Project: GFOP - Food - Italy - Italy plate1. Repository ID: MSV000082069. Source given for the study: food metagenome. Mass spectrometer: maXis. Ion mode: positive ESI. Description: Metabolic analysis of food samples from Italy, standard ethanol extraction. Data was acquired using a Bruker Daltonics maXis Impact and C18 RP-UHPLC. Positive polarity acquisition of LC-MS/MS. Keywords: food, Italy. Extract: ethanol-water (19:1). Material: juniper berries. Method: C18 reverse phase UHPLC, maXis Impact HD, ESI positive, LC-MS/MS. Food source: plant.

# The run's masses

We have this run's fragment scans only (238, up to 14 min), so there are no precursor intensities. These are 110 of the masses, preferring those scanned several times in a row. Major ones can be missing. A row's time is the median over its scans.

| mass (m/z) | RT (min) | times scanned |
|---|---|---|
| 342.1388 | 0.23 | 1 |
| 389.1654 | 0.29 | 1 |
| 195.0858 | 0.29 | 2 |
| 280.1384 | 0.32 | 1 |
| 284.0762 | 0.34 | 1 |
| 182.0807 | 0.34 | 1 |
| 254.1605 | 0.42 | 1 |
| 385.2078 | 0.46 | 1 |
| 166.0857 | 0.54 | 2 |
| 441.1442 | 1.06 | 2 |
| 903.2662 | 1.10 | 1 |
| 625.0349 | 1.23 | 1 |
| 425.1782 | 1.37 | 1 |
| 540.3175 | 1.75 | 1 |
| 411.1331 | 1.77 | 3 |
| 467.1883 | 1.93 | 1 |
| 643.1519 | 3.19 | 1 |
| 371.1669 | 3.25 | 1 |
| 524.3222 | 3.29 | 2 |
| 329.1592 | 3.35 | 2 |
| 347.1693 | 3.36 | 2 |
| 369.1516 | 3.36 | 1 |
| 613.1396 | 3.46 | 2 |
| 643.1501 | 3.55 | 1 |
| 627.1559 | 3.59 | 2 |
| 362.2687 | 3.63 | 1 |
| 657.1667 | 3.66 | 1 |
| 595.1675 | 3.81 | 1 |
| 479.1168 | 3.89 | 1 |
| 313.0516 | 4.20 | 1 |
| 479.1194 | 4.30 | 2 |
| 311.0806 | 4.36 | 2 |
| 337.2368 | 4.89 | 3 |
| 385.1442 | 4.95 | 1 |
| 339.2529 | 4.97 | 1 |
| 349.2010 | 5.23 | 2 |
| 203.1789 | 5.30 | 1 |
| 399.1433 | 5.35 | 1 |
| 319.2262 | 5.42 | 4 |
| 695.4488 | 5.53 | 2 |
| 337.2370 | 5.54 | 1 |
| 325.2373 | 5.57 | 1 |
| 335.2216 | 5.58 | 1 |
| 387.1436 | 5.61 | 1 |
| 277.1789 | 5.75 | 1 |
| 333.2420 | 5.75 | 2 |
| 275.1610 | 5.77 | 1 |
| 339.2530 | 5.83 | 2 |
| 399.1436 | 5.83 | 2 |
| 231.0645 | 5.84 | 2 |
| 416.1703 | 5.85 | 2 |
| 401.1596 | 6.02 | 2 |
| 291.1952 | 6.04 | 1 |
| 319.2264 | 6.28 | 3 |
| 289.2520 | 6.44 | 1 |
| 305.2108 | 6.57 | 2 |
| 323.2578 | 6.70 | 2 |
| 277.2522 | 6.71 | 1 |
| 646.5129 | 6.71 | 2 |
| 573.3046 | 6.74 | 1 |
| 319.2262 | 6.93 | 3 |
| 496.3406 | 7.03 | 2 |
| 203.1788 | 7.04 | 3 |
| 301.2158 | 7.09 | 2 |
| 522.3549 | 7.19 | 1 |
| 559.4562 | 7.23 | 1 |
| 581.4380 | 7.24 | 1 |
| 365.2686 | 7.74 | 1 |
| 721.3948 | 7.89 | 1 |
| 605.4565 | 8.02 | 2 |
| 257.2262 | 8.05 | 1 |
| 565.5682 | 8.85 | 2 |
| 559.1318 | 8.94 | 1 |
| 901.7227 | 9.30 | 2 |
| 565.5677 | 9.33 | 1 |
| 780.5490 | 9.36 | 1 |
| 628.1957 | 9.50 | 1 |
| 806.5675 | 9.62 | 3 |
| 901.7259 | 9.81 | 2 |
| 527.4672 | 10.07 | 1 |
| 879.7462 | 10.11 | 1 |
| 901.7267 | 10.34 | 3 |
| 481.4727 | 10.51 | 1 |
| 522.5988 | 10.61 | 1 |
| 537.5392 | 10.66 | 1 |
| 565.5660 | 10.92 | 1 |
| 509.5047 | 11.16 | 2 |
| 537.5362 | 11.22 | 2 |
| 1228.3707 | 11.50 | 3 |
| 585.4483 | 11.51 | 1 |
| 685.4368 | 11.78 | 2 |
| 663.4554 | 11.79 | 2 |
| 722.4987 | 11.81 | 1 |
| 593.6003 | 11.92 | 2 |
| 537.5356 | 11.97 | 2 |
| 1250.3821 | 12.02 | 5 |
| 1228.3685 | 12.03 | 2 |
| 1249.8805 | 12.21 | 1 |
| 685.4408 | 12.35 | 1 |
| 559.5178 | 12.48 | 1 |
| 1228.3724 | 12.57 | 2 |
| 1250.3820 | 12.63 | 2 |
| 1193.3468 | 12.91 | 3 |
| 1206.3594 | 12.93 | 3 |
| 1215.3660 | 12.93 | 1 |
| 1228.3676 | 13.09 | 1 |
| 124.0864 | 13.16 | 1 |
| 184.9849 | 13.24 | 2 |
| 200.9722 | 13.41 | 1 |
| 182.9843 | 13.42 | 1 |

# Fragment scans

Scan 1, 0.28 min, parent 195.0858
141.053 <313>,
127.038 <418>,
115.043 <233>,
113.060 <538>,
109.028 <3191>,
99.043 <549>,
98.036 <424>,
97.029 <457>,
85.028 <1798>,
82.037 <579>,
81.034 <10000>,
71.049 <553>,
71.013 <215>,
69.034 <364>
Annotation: C7H14O6, [M+H]+: Quebrachitol or an isomer (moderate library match). COC1C(O)C(O)C(O)C(O)C1O Regioisomers cannot be ruled out by MS2.
Annotated peaks: 71.049 = C4H7O+ (C3H8O5 lost) | 81.034 = C5H5O+ | 85.028 = C4H5O2+ | 99.043 = C5H7O2+ | 109.028 = C6H5O2+ | 113.060 = C6H9O2+ | 127.038 = C6H7O3+

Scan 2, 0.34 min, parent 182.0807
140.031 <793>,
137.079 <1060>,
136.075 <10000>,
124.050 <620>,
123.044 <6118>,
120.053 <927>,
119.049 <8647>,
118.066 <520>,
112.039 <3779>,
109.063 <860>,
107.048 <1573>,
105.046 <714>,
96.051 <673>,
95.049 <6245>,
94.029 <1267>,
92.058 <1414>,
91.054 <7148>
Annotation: C9H11NO3, [M+H]+: Tyrosine or an isomer (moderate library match). NC(Cc1ccc(O)cc1)C(=O)O.
Annotated peaks: 91.054 = C7H7+ (C2H5NO3 lost) | 95.049 = C6H7O+ (C3H5NO2 lost) | 119.049 = C8H7O+ (CH5NO2 lost) | 123.044 = C7H7O2+ (C2H5NO lost) | 136.075 = C8H10NO+ (CH2O2 lost)

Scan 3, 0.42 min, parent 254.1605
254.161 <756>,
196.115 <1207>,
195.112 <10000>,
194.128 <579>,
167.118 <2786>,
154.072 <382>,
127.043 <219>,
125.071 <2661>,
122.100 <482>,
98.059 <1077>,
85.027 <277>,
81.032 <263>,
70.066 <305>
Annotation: [M+H]+ of C11H19N5O2; a weak lead is Verpacamide A, NC(N)=NCCCC1NC(=O)C2CCCN2C1=O or something close to it. (p = 0.68). Class: Carboxylic acids and derivatives.
Annotated peaks: 98.059 = C5H8NO+ (C6H12N4O lost) | 125.071 = C6H9N2O+ (C5H11N3O lost) | 167.118 = C9H15N2O+ (C2H5N3O lost) | 194.128 = C10H16N3O+ (CH4N2O lost) | 195.112 = C10H15N2O2+ (CH5N3 lost) | 254.161 = C11H20N5O2+ (precursor)

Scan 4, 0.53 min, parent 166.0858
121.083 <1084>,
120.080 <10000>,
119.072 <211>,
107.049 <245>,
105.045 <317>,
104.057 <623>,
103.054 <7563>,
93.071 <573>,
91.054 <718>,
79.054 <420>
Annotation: Putatively Phenylalanine (C9H11NO2, [M+H]+): NC(Cc1ccccc1)C(=O)O. Belongs to Organic acids and derivatives / Carboxylic acids and derivatives.
Annotated peaks: 79.054 = C6H7+ (C3H5NO2 lost) | 91.054 = C7H7+ benzyl/tropylium | 103.054 = C8H7+ (CH5NO2 lost) | 107.049 = C7H7O+ (C2H5NO lost) | 120.080 = C8H10N+ phenylalanine immonium

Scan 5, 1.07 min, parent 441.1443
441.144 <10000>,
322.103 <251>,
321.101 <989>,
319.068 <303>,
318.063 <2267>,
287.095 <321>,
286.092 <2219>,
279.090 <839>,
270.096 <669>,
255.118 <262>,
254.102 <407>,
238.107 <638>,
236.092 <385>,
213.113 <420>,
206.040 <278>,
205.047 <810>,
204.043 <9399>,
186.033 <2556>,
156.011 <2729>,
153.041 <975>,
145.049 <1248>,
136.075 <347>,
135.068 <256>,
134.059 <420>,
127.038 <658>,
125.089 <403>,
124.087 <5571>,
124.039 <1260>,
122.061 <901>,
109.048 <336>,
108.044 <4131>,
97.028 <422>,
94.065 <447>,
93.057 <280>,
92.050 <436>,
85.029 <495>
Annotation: [M+H]+ of C18H24N4O7S, probably Cc1cc(C)nc(NS(=O)(=O)c2ccc(NC3OC(CO)C(O)C(O)C3O)cc2)n1. (p = 0.75). Class: Benzene and substituted derivatives.
Annotated peaks: 85.029 = C4H5O2+ | 92.050 = C6H6N+ | 94.065 = C6H8N+ | 97.028 = C5H5O2+ | 108.044 = C6H6NO+ | 124.039 = C6H6NO2+ | 124.087 = C6H10N3+ | 127.038 = C6H7O3+ | 134.059 = C8H8NO+ | 145.049 = C6H9O4+ | 153.041 = C7H7NO3+• | 156.011 = C6H6NO2S+ | 213.113 = C12H13N4+ | 236.092 = C12H14NO4+ | 238.107 = C12H16NO4+ | 254.102 = C12H16NO5+ (C6H9N3O2S lost) | 270.096 = C12H16NO6+ (C6H9N3OS lost) | 279.090 = C12H15N4O2S+ (C6H10O5 lost) | 286.092 = C12H16NO7+ (C6H9N3S lost) | 318.063 = C12H16NO7S+ (C6H9N3 lost) | 441.144 = C18H25N4O7S+ (precursor)
Ranked candidates for C18H24N4O7S [M+H]+: Cc1cc(C)nc(NS(=O)(=O)c2ccc(NC3OC(CO)C(O)C(O)C3O)cc2)n1 0.75 | not listed 0.25

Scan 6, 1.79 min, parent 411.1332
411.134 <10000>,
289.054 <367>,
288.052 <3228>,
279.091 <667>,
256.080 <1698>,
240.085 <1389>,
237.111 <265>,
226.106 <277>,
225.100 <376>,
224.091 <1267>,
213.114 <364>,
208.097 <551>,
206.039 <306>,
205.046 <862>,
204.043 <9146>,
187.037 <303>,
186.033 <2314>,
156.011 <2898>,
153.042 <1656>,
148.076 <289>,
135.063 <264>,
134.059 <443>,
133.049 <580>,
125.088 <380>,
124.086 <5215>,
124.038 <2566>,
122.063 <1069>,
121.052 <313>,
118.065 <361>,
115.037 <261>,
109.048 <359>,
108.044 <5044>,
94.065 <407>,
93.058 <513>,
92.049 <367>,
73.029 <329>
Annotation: Likely formula C17H22N4O6S ([M+H]+, ion C17H23N4O6S+). (p = 0.91).
Annotated peaks: 92.049 = C6H6N+ | 94.065 = C6H8N+ | 108.044 = C6H6NO+ | 122.063 = C4H12NOS+ | 124.038 = C6H6NO2+ | 124.086 = C6H10N3+ | 133.049 = C5H9O4+ | 153.042 = C7H7NO3+• | 156.011 = C6H6NO2S+ | 208.097 = C11H14NO3+ | 224.091 = C11H14NO4+ (C6H9N3O2S lost) | 240.085 = C11H14NO5+ (C6H9N3OS lost) | 256.080 = C11H14NO6+ (C6H9N3S lost) | 411.134 = C17H23N4O6S+ (precursor)
Ranked candidates for C17H22N4O6S [M+H]+: Cc1cc(C)nc(NS(=O)(=O)c2ccc(NC3OCC(O)C(O)C3O)cc2)n1 (in silico) 0.16 | Cc1cc(C)nc(NS(=O)(=O)c2ccc(NC3OC(CO)C(O)C3O)cc2)n1 (in silico) 0.04 | not listed 0.80

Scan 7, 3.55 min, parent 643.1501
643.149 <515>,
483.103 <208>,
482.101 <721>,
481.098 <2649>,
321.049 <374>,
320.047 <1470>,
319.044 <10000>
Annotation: C27H30O18, [M+H]+: O=c1c(OC2OC(CO)C(O)C(O)C2O)c(-c2cc(O)c(O)c(OC3OC(CO)C(O)C(O)C3O)c2)oc2cc(O)cc(O)c12 or an isomer (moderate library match).
Annotated peaks: 319.044 = C15H11O8+ | 481.098 = C21H21O13+ (C6H10O5 lost) | 643.149 = C27H31O18+ (precursor)

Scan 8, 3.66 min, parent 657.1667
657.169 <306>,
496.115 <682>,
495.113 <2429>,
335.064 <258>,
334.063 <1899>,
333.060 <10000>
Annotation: [M+H]+ of C28H32O18; a weak lead is COc1c(OC2OC(CO)C(O)C(O)C2O)cc2oc(-c3ccc(O)c(O)c3)c(OC3OC(CO)C(O)C(O)C3O)c(=O)c2c1O or something close to it. (p = 0.53). Class: Flavonoids.
Annotated peaks: 333.060 = C16H13O8+ | 495.113 = C22H23O13+ (C6H10O5 lost) | 657.169 = C28H33O18+ (precursor)

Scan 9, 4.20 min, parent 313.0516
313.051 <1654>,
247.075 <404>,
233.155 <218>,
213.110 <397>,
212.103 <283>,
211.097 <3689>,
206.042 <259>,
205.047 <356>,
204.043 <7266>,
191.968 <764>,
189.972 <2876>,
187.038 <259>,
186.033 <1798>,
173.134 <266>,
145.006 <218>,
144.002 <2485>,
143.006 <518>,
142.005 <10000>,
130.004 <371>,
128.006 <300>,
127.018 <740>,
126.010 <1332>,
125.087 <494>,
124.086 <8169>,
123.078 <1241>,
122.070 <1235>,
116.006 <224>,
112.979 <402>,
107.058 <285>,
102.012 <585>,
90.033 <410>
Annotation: Tentatively Cc1cc(C)nc(NS(=O)(=O)c2ccc(N)c(Cl)c2)n1 (C12H13ClN4O2S, [M+H]+). (p = 0.65). Class: Benzene and substituted derivatives.
Annotated peaks: 90.033 = C6H4N+ | 122.070 = C6H8N3+ (C6H6ClNO2S lost) | 123.078 = C6H9N3+• | 124.086 = C6H10N3+ (C6H4ClNO2S lost) | 126.010 = C6H5ClN+ (C6H9N3O2S lost) | 142.005 = C6H5ClNO+ (C6H9N3OS lost) | 186.033 = C6H8N3O2S+ (C6H6ClN lost) | 189.972 = C6H5ClNO2S+ (C6H9N3 lost) | 204.043 = C11H9ClN2+• | 211.097 = C12H11N4+ | 247.075 = C12H12ClN4+ (H2O2S lost) | 313.051 = C12H14ClN4O2S+ (precursor)
Ranked candidates for C12H13ClN4O2S [M+H]+: Cc1cc(C)nc(NS(=O)(=O)c2ccc(N)c(Cl)c2)n1 0.65 | Cc1cc(C)nc(NS(=O)(=O)c2ccc(N)cc2Cl)n1 0.05 | not listed 0.30

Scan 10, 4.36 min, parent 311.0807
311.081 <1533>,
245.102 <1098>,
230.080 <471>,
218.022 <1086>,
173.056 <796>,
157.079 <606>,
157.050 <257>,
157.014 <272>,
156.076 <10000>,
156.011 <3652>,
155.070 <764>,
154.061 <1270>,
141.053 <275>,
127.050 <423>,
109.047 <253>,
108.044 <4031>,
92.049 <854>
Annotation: [M+H]+ of C12H14N4O4S, probably Sulfadimethoxine, COc1cc(NS(=O)(=O)c2ccc(N)cc2)nc(OC)n1. (p = 0.79). Class: Benzene and substituted derivatives.
Annotated peaks: 92.049 = C6H6N+ | 108.044 = C6H6NO+ | 127.050 = C5H7N2O2+ (C7H8N2O2S lost) | 154.061 = C6H8N3O2+ (C6H7NO2S lost) | 155.070 = C8H11O3+ (C4H4N4OS lost) | 156.011 = C6H6NO2S+ (C6H9N3O2 lost) | 156.076 = C6H10N3O2+ (C6H5NO2S lost) | 173.056 = C6H9N2O4+ (C6H6N2S lost) | 218.022 = C6H8N3O4S+ (C6H7N lost) | 245.102 = C12H13N4O2+ (H2O2S lost) | 311.081 = C12H15N4O4S+ (precursor)
Ranked candidates for C12H14N4O4S [M+H]+: Sulfadimethoxine, COc1cc(NS(=O)(=O)c2ccc(N)cc2)nc(OC)n1 0.79 | sulphamoprine, COc1cc(OC)nc(NS(=O)(=O)c2ccc(N)cc2)n1 0.09 | Sulfadoxine, COc1ncnc(NS(=O)(=O)c2ccc(N)cc2)c1OC 0.05 | not listed 0.07

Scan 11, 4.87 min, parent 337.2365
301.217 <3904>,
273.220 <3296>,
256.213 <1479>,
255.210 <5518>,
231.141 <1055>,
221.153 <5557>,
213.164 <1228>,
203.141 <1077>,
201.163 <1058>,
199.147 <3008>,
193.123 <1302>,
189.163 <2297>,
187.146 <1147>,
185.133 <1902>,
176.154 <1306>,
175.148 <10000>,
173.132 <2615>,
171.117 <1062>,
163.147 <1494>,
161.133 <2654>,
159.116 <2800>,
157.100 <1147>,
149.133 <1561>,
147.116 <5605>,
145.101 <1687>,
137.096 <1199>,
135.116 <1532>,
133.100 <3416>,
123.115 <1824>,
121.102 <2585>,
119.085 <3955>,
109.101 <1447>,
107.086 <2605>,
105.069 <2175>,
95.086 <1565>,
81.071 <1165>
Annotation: Likely formula C20H32O4 ([M+H]+, ion C20H33O4+). (p = 0.88).
Annotated peaks: 95.086 = C7H11+ | 105.069 = C8H9+ | 107.086 = C8H11+ | 109.101 = C8H13+ | 119.085 = C9H11+ | 121.102 = C9H13+ | 133.100 = C10H13+ | 135.116 = C10H15+ | 137.096 = C9H13O+ | 145.101 = C11H13+ (C9H20O4 lost) | 147.116 = C11H15+ (C9H18O4 lost) | 149.133 = C11H17+ (C9H16O4 lost) | 157.100 = C12H13+ | 159.116 = C12H15+ (C8H18O4 lost) | 161.133 = C12H17+ (C8H16O4 lost) | 163.147 = C12H19+ (C8H14O4 lost) | 171.117 = C13H15+ | 173.132 = C13H17+ (C7H16O4 lost) | 175.148 = C13H19+ (C7H14O4 lost) | 187.146 = C14H19+ (C6H14O4 lost) | 189.163 = C14H21+ (C6H12O4 lost) | 201.163 = C15H21+ (C5H12O4 lost) | 221.153 = C14H21O2+ (C6H12O2 lost) | 255.210 = C19H27+ | 273.220 = C19H29O+ (CH2O2 + H2O lost) | 301.217 = C20H29O2+ (2 H2O lost)

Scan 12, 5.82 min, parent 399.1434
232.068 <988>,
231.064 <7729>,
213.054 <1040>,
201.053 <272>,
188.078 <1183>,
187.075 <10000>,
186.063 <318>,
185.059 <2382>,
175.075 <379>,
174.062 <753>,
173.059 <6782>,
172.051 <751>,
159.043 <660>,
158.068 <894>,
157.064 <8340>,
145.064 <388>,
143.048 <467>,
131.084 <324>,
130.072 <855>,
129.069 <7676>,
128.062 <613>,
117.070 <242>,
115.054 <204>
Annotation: Level 2: Deoxypodophyllotoxin | C22H22O7 | [M+H]+ | COc1cc(C2c3cc4c(cc3CC3COC(=O)C32)OCO4)cc(OC)c1OC.
Annotated peaks: 115.054 = C9H7+ | 117.070 = C9H9+ | 129.069 = C10H9+ | 131.084 = C10H11+ | 143.048 = C10H7O+ | 145.064 = C10H9O+ | 157.064 = C11H9O+ | 159.043 = C10H7O2+ | 173.059 = C11H9O2+ | 175.075 = C11H11O2+ | 185.059 = C12H9O2+ | 187.075 = C12H11O2+ | 201.053 = C12H9O3+ (C10H14O4 lost) | 213.054 = C13H9O3+ (C9H14O4 lost) | 231.064 = C13H11O4+ (C9H12O3 lost)

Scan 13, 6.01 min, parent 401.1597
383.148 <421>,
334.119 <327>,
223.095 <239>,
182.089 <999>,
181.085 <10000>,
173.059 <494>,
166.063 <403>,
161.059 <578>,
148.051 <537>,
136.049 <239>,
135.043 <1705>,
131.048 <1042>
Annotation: [M+H]+ of C22H24O7, probably Yatein, COc1cc(CC2C(=O)OCC2Cc2ccc3c(c2)OCO3)cc(OC)c1OC. (p = 0.73). Class: Furanoid lignans.
Annotated peaks: 131.048 = C9H7O+ | 135.043 = C8H7O2+ methylenedioxybenzyl or methoxybenzoyl | 161.059 = C10H9O2+ | 173.059 = C11H9O2+ | 181.085 = C10H13O3+ | 383.148 = C22H23O6+ (H2O lost)
Ranked candidates for C22H24O7 [M+H]+: Yatein, COc1cc(CC2C(=O)OCC2Cc2ccc3c(c2)OCO3)cc(OC)c1OC 0.73 | not listed 0.27

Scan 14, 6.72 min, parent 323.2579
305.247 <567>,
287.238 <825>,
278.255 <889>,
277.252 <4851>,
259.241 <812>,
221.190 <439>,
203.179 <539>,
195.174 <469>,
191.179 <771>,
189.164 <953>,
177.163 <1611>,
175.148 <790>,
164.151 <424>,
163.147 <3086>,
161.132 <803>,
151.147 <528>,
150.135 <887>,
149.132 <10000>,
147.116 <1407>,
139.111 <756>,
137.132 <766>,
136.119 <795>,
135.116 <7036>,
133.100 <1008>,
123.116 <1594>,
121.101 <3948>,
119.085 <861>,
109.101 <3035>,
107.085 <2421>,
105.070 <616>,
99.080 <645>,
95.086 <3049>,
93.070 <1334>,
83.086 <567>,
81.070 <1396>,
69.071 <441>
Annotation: Level 2: Imbricatolic Acid | C20H34O3 | [M+H]+ | C1(CCC(C)CCO)C(=C)CCC2C(C)(C(=O)O)CCCC12C No standard was run, so an isomer is possible. (Prenol lipids).
Annotated peaks: 81.070 = C6H9+ | 83.086 = C6H11+ | 93.070 = C7H9+ | 95.086 = C7H11+ | 99.080 = C6H11O+ | 105.070 = C8H9+ | 107.085 = C8H11+ | 109.101 = C8H13+ | 119.085 = C9H11+ | 121.101 = C9H13+ | 123.116 = C9H15+ | 133.100 = C10H13+ (C10H22O3 lost) | 135.116 = C10H15+ (C10H20O3 lost) | 137.132 = C10H17+ (C10H18O3 lost) | 139.111 = C9H15O+ (C11H20O2 lost) | 147.116 = C11H15+ (C9H20O3 lost) | 149.132 = C11H17+ (C9H18O3 lost) | 151.147 = C11H19+ (C9H16O3 lost) | 161.132 = C12H17+ (C8H18O3 lost) | 163.147 = C12H19+ (C8H16O3 lost) | 175.148 = C13H19+ (C7H16O3 lost) | 177.163 = C13H21+ (C7H14O3 lost) | 189.164 = C14H21+ (C6H14O3 lost) | 191.179 = C14H23+ (C6H12O3 lost) | 195.174 = C13H23O+ (C7H12O2 lost) | 203.179 = C15H23+ (C5H12O3 lost) | 221.190 = C15H25O+ (C5H10O2 lost) | 259.241 = C19H31+ (CH2O2 + H2O lost) | 277.252 = C19H33O+ (CH2O2 lost) | 287.238 = C20H31O+ (2 H2O lost) | 305.247 = C20H33O2+ (H2O lost)

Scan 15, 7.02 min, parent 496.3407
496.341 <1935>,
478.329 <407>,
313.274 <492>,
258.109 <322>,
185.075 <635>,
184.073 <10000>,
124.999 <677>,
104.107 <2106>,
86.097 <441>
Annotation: Level 3: LPC 16:0 | C24H50NO7P | [M+H]+. The spectrum gives chain length, not branching or attachment site.
Annotated peaks: 86.097 = C5H12N+ | 104.107 = C5H14NO+ | 124.999 = C2H6O4P+ | 184.073 = C5H15NO4P+ | 313.274 = C19H37O3+ (C5H14NO4P lost) | 478.329 = C24H49NO6P+ (H2O lost) | 496.341 = C24H51NO7P+ (precursor)

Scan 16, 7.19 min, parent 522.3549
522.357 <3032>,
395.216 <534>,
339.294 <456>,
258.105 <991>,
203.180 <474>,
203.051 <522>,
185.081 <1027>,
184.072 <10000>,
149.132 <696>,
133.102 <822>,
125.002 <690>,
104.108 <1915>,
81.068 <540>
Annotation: Fragments are those of a lysophosphatidylcholine. Mass fits LPC 18:1, C26H52NO7P, as [M+H]+. The chain is known only by its carbons and double bonds.
Annotated peaks: 133.102 = C10H13+ | 149.132 = C11H17+ | 184.072 = C5H15NO4P+ | 185.081 = C9H13O4+ | 203.180 = C15H23+ | 395.216 = C18H36O7P+ (C8H17N lost) | 522.357 = C26H53NO7P+ (precursor)

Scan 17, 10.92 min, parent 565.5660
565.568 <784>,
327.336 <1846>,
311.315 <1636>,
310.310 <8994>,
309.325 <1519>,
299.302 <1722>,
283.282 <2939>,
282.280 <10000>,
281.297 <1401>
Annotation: [M+H]+ of C36H72N2O2; a weak lead is N-[2-(hexadecanoylamino)ethyl]octadecanamide, CCCCCCCCCCCCCCCCCC(=O)NCCNC(=O)CCCCCCCCCCCCCCC or something close to it. (p = 0.52). Class: Fatty Acyls.
Annotated peaks: 282.280 = C18H36NO+ | 309.325 = C20H41N2+ | 310.310 = C20H40NO+ | 327.336 = C20H43N2O+ | 565.568 = C36H73N2O2+ (precursor)
Ranked candidates for C36H72N2O2 [M+H]+: N-[2-(hexadecanoylamino)ethyl]octadecanamide, CCCCCCCCCCCCCCCCCC(=O)NCCNC(=O)CCCCCCCCCCCCCCC 0.43 | not listed 0.57

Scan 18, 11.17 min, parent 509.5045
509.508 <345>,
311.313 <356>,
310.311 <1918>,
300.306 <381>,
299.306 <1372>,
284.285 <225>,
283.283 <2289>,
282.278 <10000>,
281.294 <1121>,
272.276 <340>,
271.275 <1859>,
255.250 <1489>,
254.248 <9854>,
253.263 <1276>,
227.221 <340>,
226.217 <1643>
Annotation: [M+H]+ of C32H64N2O2; a weak lead is N-[2-(tetradecanoylamino)ethyl]hexadecanamide, CCCCCCCCCCCCCCCC(=O)NCCNC(=O)CCCCCCCCCCCCC or something close to it. (p = 0.50). Class: Fatty Acyls.
Annotated peaks: 226.217 = C14H28NO+ | 253.263 = C16H33N2+ | 254.248 = C16H32NO+ | 271.275 = C16H35N2O+ | 281.294 = C18H37N2+ | 282.278 = C18H36NO+ | 299.306 = C18H39N2O+ | 310.311 = C20H40NO+ (C12H25NO lost) | 509.508 = C32H65N2O2+ (precursor)

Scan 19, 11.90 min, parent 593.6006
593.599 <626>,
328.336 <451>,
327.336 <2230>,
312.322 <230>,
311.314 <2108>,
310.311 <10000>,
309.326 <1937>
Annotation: [M+H]+ of C38H76N2O2; probably CCCCCCCCCCCCCCCCCC(=O)NCCNC(=O)CCCCCCCCCCCCCCCCC or a near isomer. (p = 0.75). Class: Fatty Acyls.
Annotated peaks: 309.326 = C20H41N2+ | 310.311 = C20H40NO+ | 327.336 = C20H43N2O+ | 593.599 = C38H77N2O2+ (precursor)

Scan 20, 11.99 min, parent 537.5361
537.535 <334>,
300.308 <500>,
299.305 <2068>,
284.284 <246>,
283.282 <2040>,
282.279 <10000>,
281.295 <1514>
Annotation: [M+H]+ of C34H68N2O2; a weak lead is N-[2-(hexadecanoylamino)ethyl]hexadecanamide, CCCCCCCCCCCCCCCC(=O)NCCNC(=O)CCCCCCCCCCCCCCC or something close to it. (p = 0.68). Class: Fatty Acyls.
Annotated peaks: 281.295 = C18H37N2+ | 282.279 = C18H36NO+ | 299.305 = C18H39N2O+ | 537.535 = C34H69N2O2+ (precursor)

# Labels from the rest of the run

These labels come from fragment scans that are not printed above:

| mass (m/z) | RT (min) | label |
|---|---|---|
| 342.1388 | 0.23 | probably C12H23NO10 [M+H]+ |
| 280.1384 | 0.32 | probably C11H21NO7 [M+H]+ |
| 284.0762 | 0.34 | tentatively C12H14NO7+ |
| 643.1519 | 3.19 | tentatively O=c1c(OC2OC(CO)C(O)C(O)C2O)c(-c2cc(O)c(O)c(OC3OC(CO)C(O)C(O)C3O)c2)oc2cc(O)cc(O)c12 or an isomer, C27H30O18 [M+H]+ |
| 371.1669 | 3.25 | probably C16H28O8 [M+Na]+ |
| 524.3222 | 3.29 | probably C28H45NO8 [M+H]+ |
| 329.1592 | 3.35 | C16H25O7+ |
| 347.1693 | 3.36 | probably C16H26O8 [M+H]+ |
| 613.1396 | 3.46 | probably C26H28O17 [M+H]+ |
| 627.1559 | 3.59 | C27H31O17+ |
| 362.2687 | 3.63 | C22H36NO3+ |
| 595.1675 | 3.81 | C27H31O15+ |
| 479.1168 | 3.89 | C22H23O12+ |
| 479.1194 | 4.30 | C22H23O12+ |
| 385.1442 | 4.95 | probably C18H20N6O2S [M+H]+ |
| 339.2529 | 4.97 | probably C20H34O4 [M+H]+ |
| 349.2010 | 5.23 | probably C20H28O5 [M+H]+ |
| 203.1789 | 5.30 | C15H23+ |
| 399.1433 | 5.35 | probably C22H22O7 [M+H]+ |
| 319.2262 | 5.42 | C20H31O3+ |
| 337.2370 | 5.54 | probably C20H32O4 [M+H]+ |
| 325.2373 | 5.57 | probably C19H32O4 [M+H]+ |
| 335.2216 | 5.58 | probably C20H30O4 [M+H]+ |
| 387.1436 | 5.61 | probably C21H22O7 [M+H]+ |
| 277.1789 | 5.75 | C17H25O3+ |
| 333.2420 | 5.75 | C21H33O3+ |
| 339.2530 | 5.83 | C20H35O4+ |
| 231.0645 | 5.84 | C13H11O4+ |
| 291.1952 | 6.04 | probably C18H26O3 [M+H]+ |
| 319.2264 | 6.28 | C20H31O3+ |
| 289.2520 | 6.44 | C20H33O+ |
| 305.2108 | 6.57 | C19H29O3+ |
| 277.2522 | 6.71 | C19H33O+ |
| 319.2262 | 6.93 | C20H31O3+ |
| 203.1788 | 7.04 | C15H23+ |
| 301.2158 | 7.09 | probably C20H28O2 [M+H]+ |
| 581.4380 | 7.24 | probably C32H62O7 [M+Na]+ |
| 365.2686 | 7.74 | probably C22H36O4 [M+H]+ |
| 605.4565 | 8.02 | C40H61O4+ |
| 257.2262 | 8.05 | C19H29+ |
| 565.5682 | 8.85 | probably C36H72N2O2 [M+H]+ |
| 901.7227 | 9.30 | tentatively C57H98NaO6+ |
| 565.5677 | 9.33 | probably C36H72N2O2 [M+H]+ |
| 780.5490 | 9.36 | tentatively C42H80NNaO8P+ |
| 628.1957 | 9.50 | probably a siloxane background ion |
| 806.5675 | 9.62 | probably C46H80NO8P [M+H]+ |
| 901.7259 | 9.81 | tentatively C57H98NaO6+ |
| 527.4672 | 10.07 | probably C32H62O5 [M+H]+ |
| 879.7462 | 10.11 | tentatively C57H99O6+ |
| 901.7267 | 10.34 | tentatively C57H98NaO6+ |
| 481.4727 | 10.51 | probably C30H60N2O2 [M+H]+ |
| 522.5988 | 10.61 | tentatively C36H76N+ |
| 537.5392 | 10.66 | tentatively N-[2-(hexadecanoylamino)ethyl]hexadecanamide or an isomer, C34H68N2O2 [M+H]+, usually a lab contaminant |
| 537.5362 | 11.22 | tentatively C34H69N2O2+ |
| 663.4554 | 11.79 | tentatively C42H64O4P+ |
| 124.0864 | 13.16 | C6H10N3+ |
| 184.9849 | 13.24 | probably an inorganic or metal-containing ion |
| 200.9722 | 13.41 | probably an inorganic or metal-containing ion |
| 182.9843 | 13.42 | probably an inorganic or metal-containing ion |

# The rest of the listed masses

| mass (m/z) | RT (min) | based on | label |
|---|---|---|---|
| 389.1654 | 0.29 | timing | probably [2M+H]+ of the molecule that gives 195.0858 (tentatively Quebrachitol or an isomer) |
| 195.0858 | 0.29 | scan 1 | tentatively Quebrachitol or an isomer, C7H14O6 [M+H]+ |
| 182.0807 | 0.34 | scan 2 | tentatively Tyrosine or an isomer, C9H11NO3 [M+H]+ |
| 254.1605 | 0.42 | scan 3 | tentatively Verpacamide A or an isomer, C11H19N5O2 [M+H]+ |
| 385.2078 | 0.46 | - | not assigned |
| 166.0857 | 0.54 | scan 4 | putatively Phenylalanine, C9H11NO2 [M+H]+ |
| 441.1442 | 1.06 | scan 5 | likely Cc1cc(C)nc(NS(=O)(=O)c2ccc(NC3OC(CO)C(O)C(O)C3O)cc2)n1, C18H24N4O7S [M+H]+ |
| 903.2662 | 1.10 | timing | probably [2M+Na]+ of the molecule that gives 441.1442 (C18H24N4O7S) |
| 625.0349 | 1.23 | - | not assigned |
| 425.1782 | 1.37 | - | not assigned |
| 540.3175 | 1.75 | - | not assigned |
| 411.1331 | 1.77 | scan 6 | probably C17H22N4O6S [M+H]+ |
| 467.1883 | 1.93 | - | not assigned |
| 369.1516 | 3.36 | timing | probably [M+Na]+ of the molecule that gives 347.1693 (C16H26O8) |
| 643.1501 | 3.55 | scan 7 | tentatively O=c1c(OC2OC(CO)C(O)C(O)C2O)c(-c2cc(O)c(O)c(OC3OC(CO)C(O)C(O)C3O)c2)oc2cc(O)cc(O)c12 or an isomer, C27H30O18 [M+H]+ |
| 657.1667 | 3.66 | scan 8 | tentatively COc1c(OC2OC(CO)C(O)C(O)C2O)cc2oc(-c3ccc(O)c(O)c3)c(OC3OC(CO)C(O)C(O)C3O)c(=O)c2c1O or an isomer, C28H32O18 [M+H]+ |
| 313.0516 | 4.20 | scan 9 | tentatively Cc1cc(C)nc(NS(=O)(=O)c2ccc(N)c(Cl)c2)n1, C12H13ClN4O2S [M+H]+, often an added standard |
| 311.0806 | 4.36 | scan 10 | likely Sulfadimethoxine, C12H14N4O4S [M+H]+, often an added standard |
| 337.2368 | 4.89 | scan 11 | probably C20H32O4 [M+H]+ |
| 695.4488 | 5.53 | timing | probably [2M+Na]+ of the molecule that gives 337.2370 (C20H32O4) |
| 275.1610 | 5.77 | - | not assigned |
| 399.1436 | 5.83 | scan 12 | putatively Deoxypodophyllotoxin, C22H22O7 [M+H]+ |
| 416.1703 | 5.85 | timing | probably [M+NH4]+ of the molecule that gives 399.1436 (putatively Deoxypodophyllotoxin) |
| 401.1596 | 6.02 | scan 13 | likely Yatein, C22H24O7 [M+H]+ |
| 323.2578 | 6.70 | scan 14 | putatively Imbricatolic Acid, C20H34O3 [M+H]+ |
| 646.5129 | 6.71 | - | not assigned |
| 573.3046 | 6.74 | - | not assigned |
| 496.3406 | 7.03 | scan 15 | LPC 16:0, C24H50NO7P [M+H]+ |
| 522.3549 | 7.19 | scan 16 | LPC 18:1, C26H52NO7P [M+H]+ |
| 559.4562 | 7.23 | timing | probably [M+H]+ of the molecule that gives 581.4380 (C32H62O7) |
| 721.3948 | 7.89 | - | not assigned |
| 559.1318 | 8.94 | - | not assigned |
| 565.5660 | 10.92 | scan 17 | tentatively N-[2-(hexadecanoylamino)ethyl]octadecanamide or an isomer, C36H72N2O2 [M+H]+, usually a lab contaminant |
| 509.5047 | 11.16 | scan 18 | tentatively N-[2-(tetradecanoylamino)ethyl]hexadecanamide or an isomer, C32H64N2O2 [M+H]+, usually a lab contaminant |
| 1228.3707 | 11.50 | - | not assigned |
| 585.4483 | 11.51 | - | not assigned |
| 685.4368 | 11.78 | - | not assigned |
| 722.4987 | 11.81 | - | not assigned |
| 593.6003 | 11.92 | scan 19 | likely CCCCCCCCCCCCCCCCCC(=O)NCCNC(=O)CCCCCCCCCCCCCCCCC or an isomer, C38H76N2O2 [M+H]+, usually a lab contaminant |
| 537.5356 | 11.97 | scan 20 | tentatively N-[2-(hexadecanoylamino)ethyl]hexadecanamide or an isomer, C34H68N2O2 [M+H]+, usually a lab contaminant |
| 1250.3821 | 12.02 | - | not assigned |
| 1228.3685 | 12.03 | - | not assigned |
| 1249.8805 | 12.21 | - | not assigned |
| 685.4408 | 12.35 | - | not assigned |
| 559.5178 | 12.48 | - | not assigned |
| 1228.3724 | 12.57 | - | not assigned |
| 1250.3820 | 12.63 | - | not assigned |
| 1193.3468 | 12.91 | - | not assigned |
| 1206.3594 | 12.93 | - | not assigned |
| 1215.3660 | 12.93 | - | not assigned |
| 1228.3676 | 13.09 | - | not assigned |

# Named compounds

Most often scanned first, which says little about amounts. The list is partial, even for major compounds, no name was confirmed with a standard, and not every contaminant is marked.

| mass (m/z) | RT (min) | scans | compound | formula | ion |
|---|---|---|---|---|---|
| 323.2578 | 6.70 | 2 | putatively Imbricatolic Acid | C20H34O3 | [M+H]+ |
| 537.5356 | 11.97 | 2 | tentatively N-[2-(hexadecanoylamino)ethyl]hexadecanamide or an isomer, usually a lab contaminant | C34H68N2O2 | [M+H]+ |
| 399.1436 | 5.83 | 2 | putatively Deoxypodophyllotoxin | C22H22O7 | [M+H]+ |
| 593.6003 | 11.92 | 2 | likely CCCCCCCCCCCCCCCCCC(=O)NCCNC(=O)CCCCCCCCCCCCCCCCC or an isomer, usually a lab contaminant | C38H76N2O2 | [M+H]+ |
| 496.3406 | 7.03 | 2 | LPC 16:0 | C24H50NO7P | [M+H]+ |
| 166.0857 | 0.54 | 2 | putatively Phenylalanine | C9H11NO2 | [M+H]+ |
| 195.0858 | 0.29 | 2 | tentatively Quebrachitol or an isomer | C7H14O6 | [M+H]+ |
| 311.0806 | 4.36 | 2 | likely Sulfadimethoxine, often an added standard | C12H14N4O4S | [M+H]+ |
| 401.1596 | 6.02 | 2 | likely Yatein | C22H24O7 | [M+H]+ |
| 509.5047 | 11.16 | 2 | tentatively N-[2-(tetradecanoylamino)ethyl]hexadecanamide or an isomer, usually a lab contaminant | C32H64N2O2 | [M+H]+ |
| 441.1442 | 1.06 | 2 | likely Cc1cc(C)nc(NS(=O)(=O)c2ccc(NC3OC(CO)C(O)C(O)C3O)cc2)n1 | C18H24N4O7S | [M+H]+ |
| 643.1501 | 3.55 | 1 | tentatively O=c1c(OC2OC(CO)C(O)C(O)C2O)c(-c2cc(O)c(O)c(OC3OC(CO)C(O)C(O)C3O)c2)oc2cc(O)cc(O)c12 or an isomer | C27H30O18 | [M+H]+ |
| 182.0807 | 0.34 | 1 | tentatively Tyrosine or an isomer | C9H11NO3 | [M+H]+ |
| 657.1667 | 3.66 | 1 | tentatively COc1c(OC2OC(CO)C(O)C(O)C2O)cc2oc(-c3ccc(O)c(O)c3)c(OC3OC(CO)C(O)C(O)C3O)c(=O)c2c1O or an isomer | C28H32O18 | [M+H]+ |
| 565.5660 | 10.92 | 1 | tentatively N-[2-(hexadecanoylamino)ethyl]octadecanamide or an isomer, usually a lab contaminant | C36H72N2O2 | [M+H]+ |
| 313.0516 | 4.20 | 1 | tentatively Cc1cc(C)nc(NS(=O)(=O)c2ccc(N)c(Cl)c2)n1, often an added standard | C12H13ClN4O2S | [M+H]+ |
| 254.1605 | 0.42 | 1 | tentatively Verpacamide A or an isomer | C11H19N5O2 | [M+H]+ |
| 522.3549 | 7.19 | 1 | LPC 18:1 | C26H52NO7P | [M+H]+ |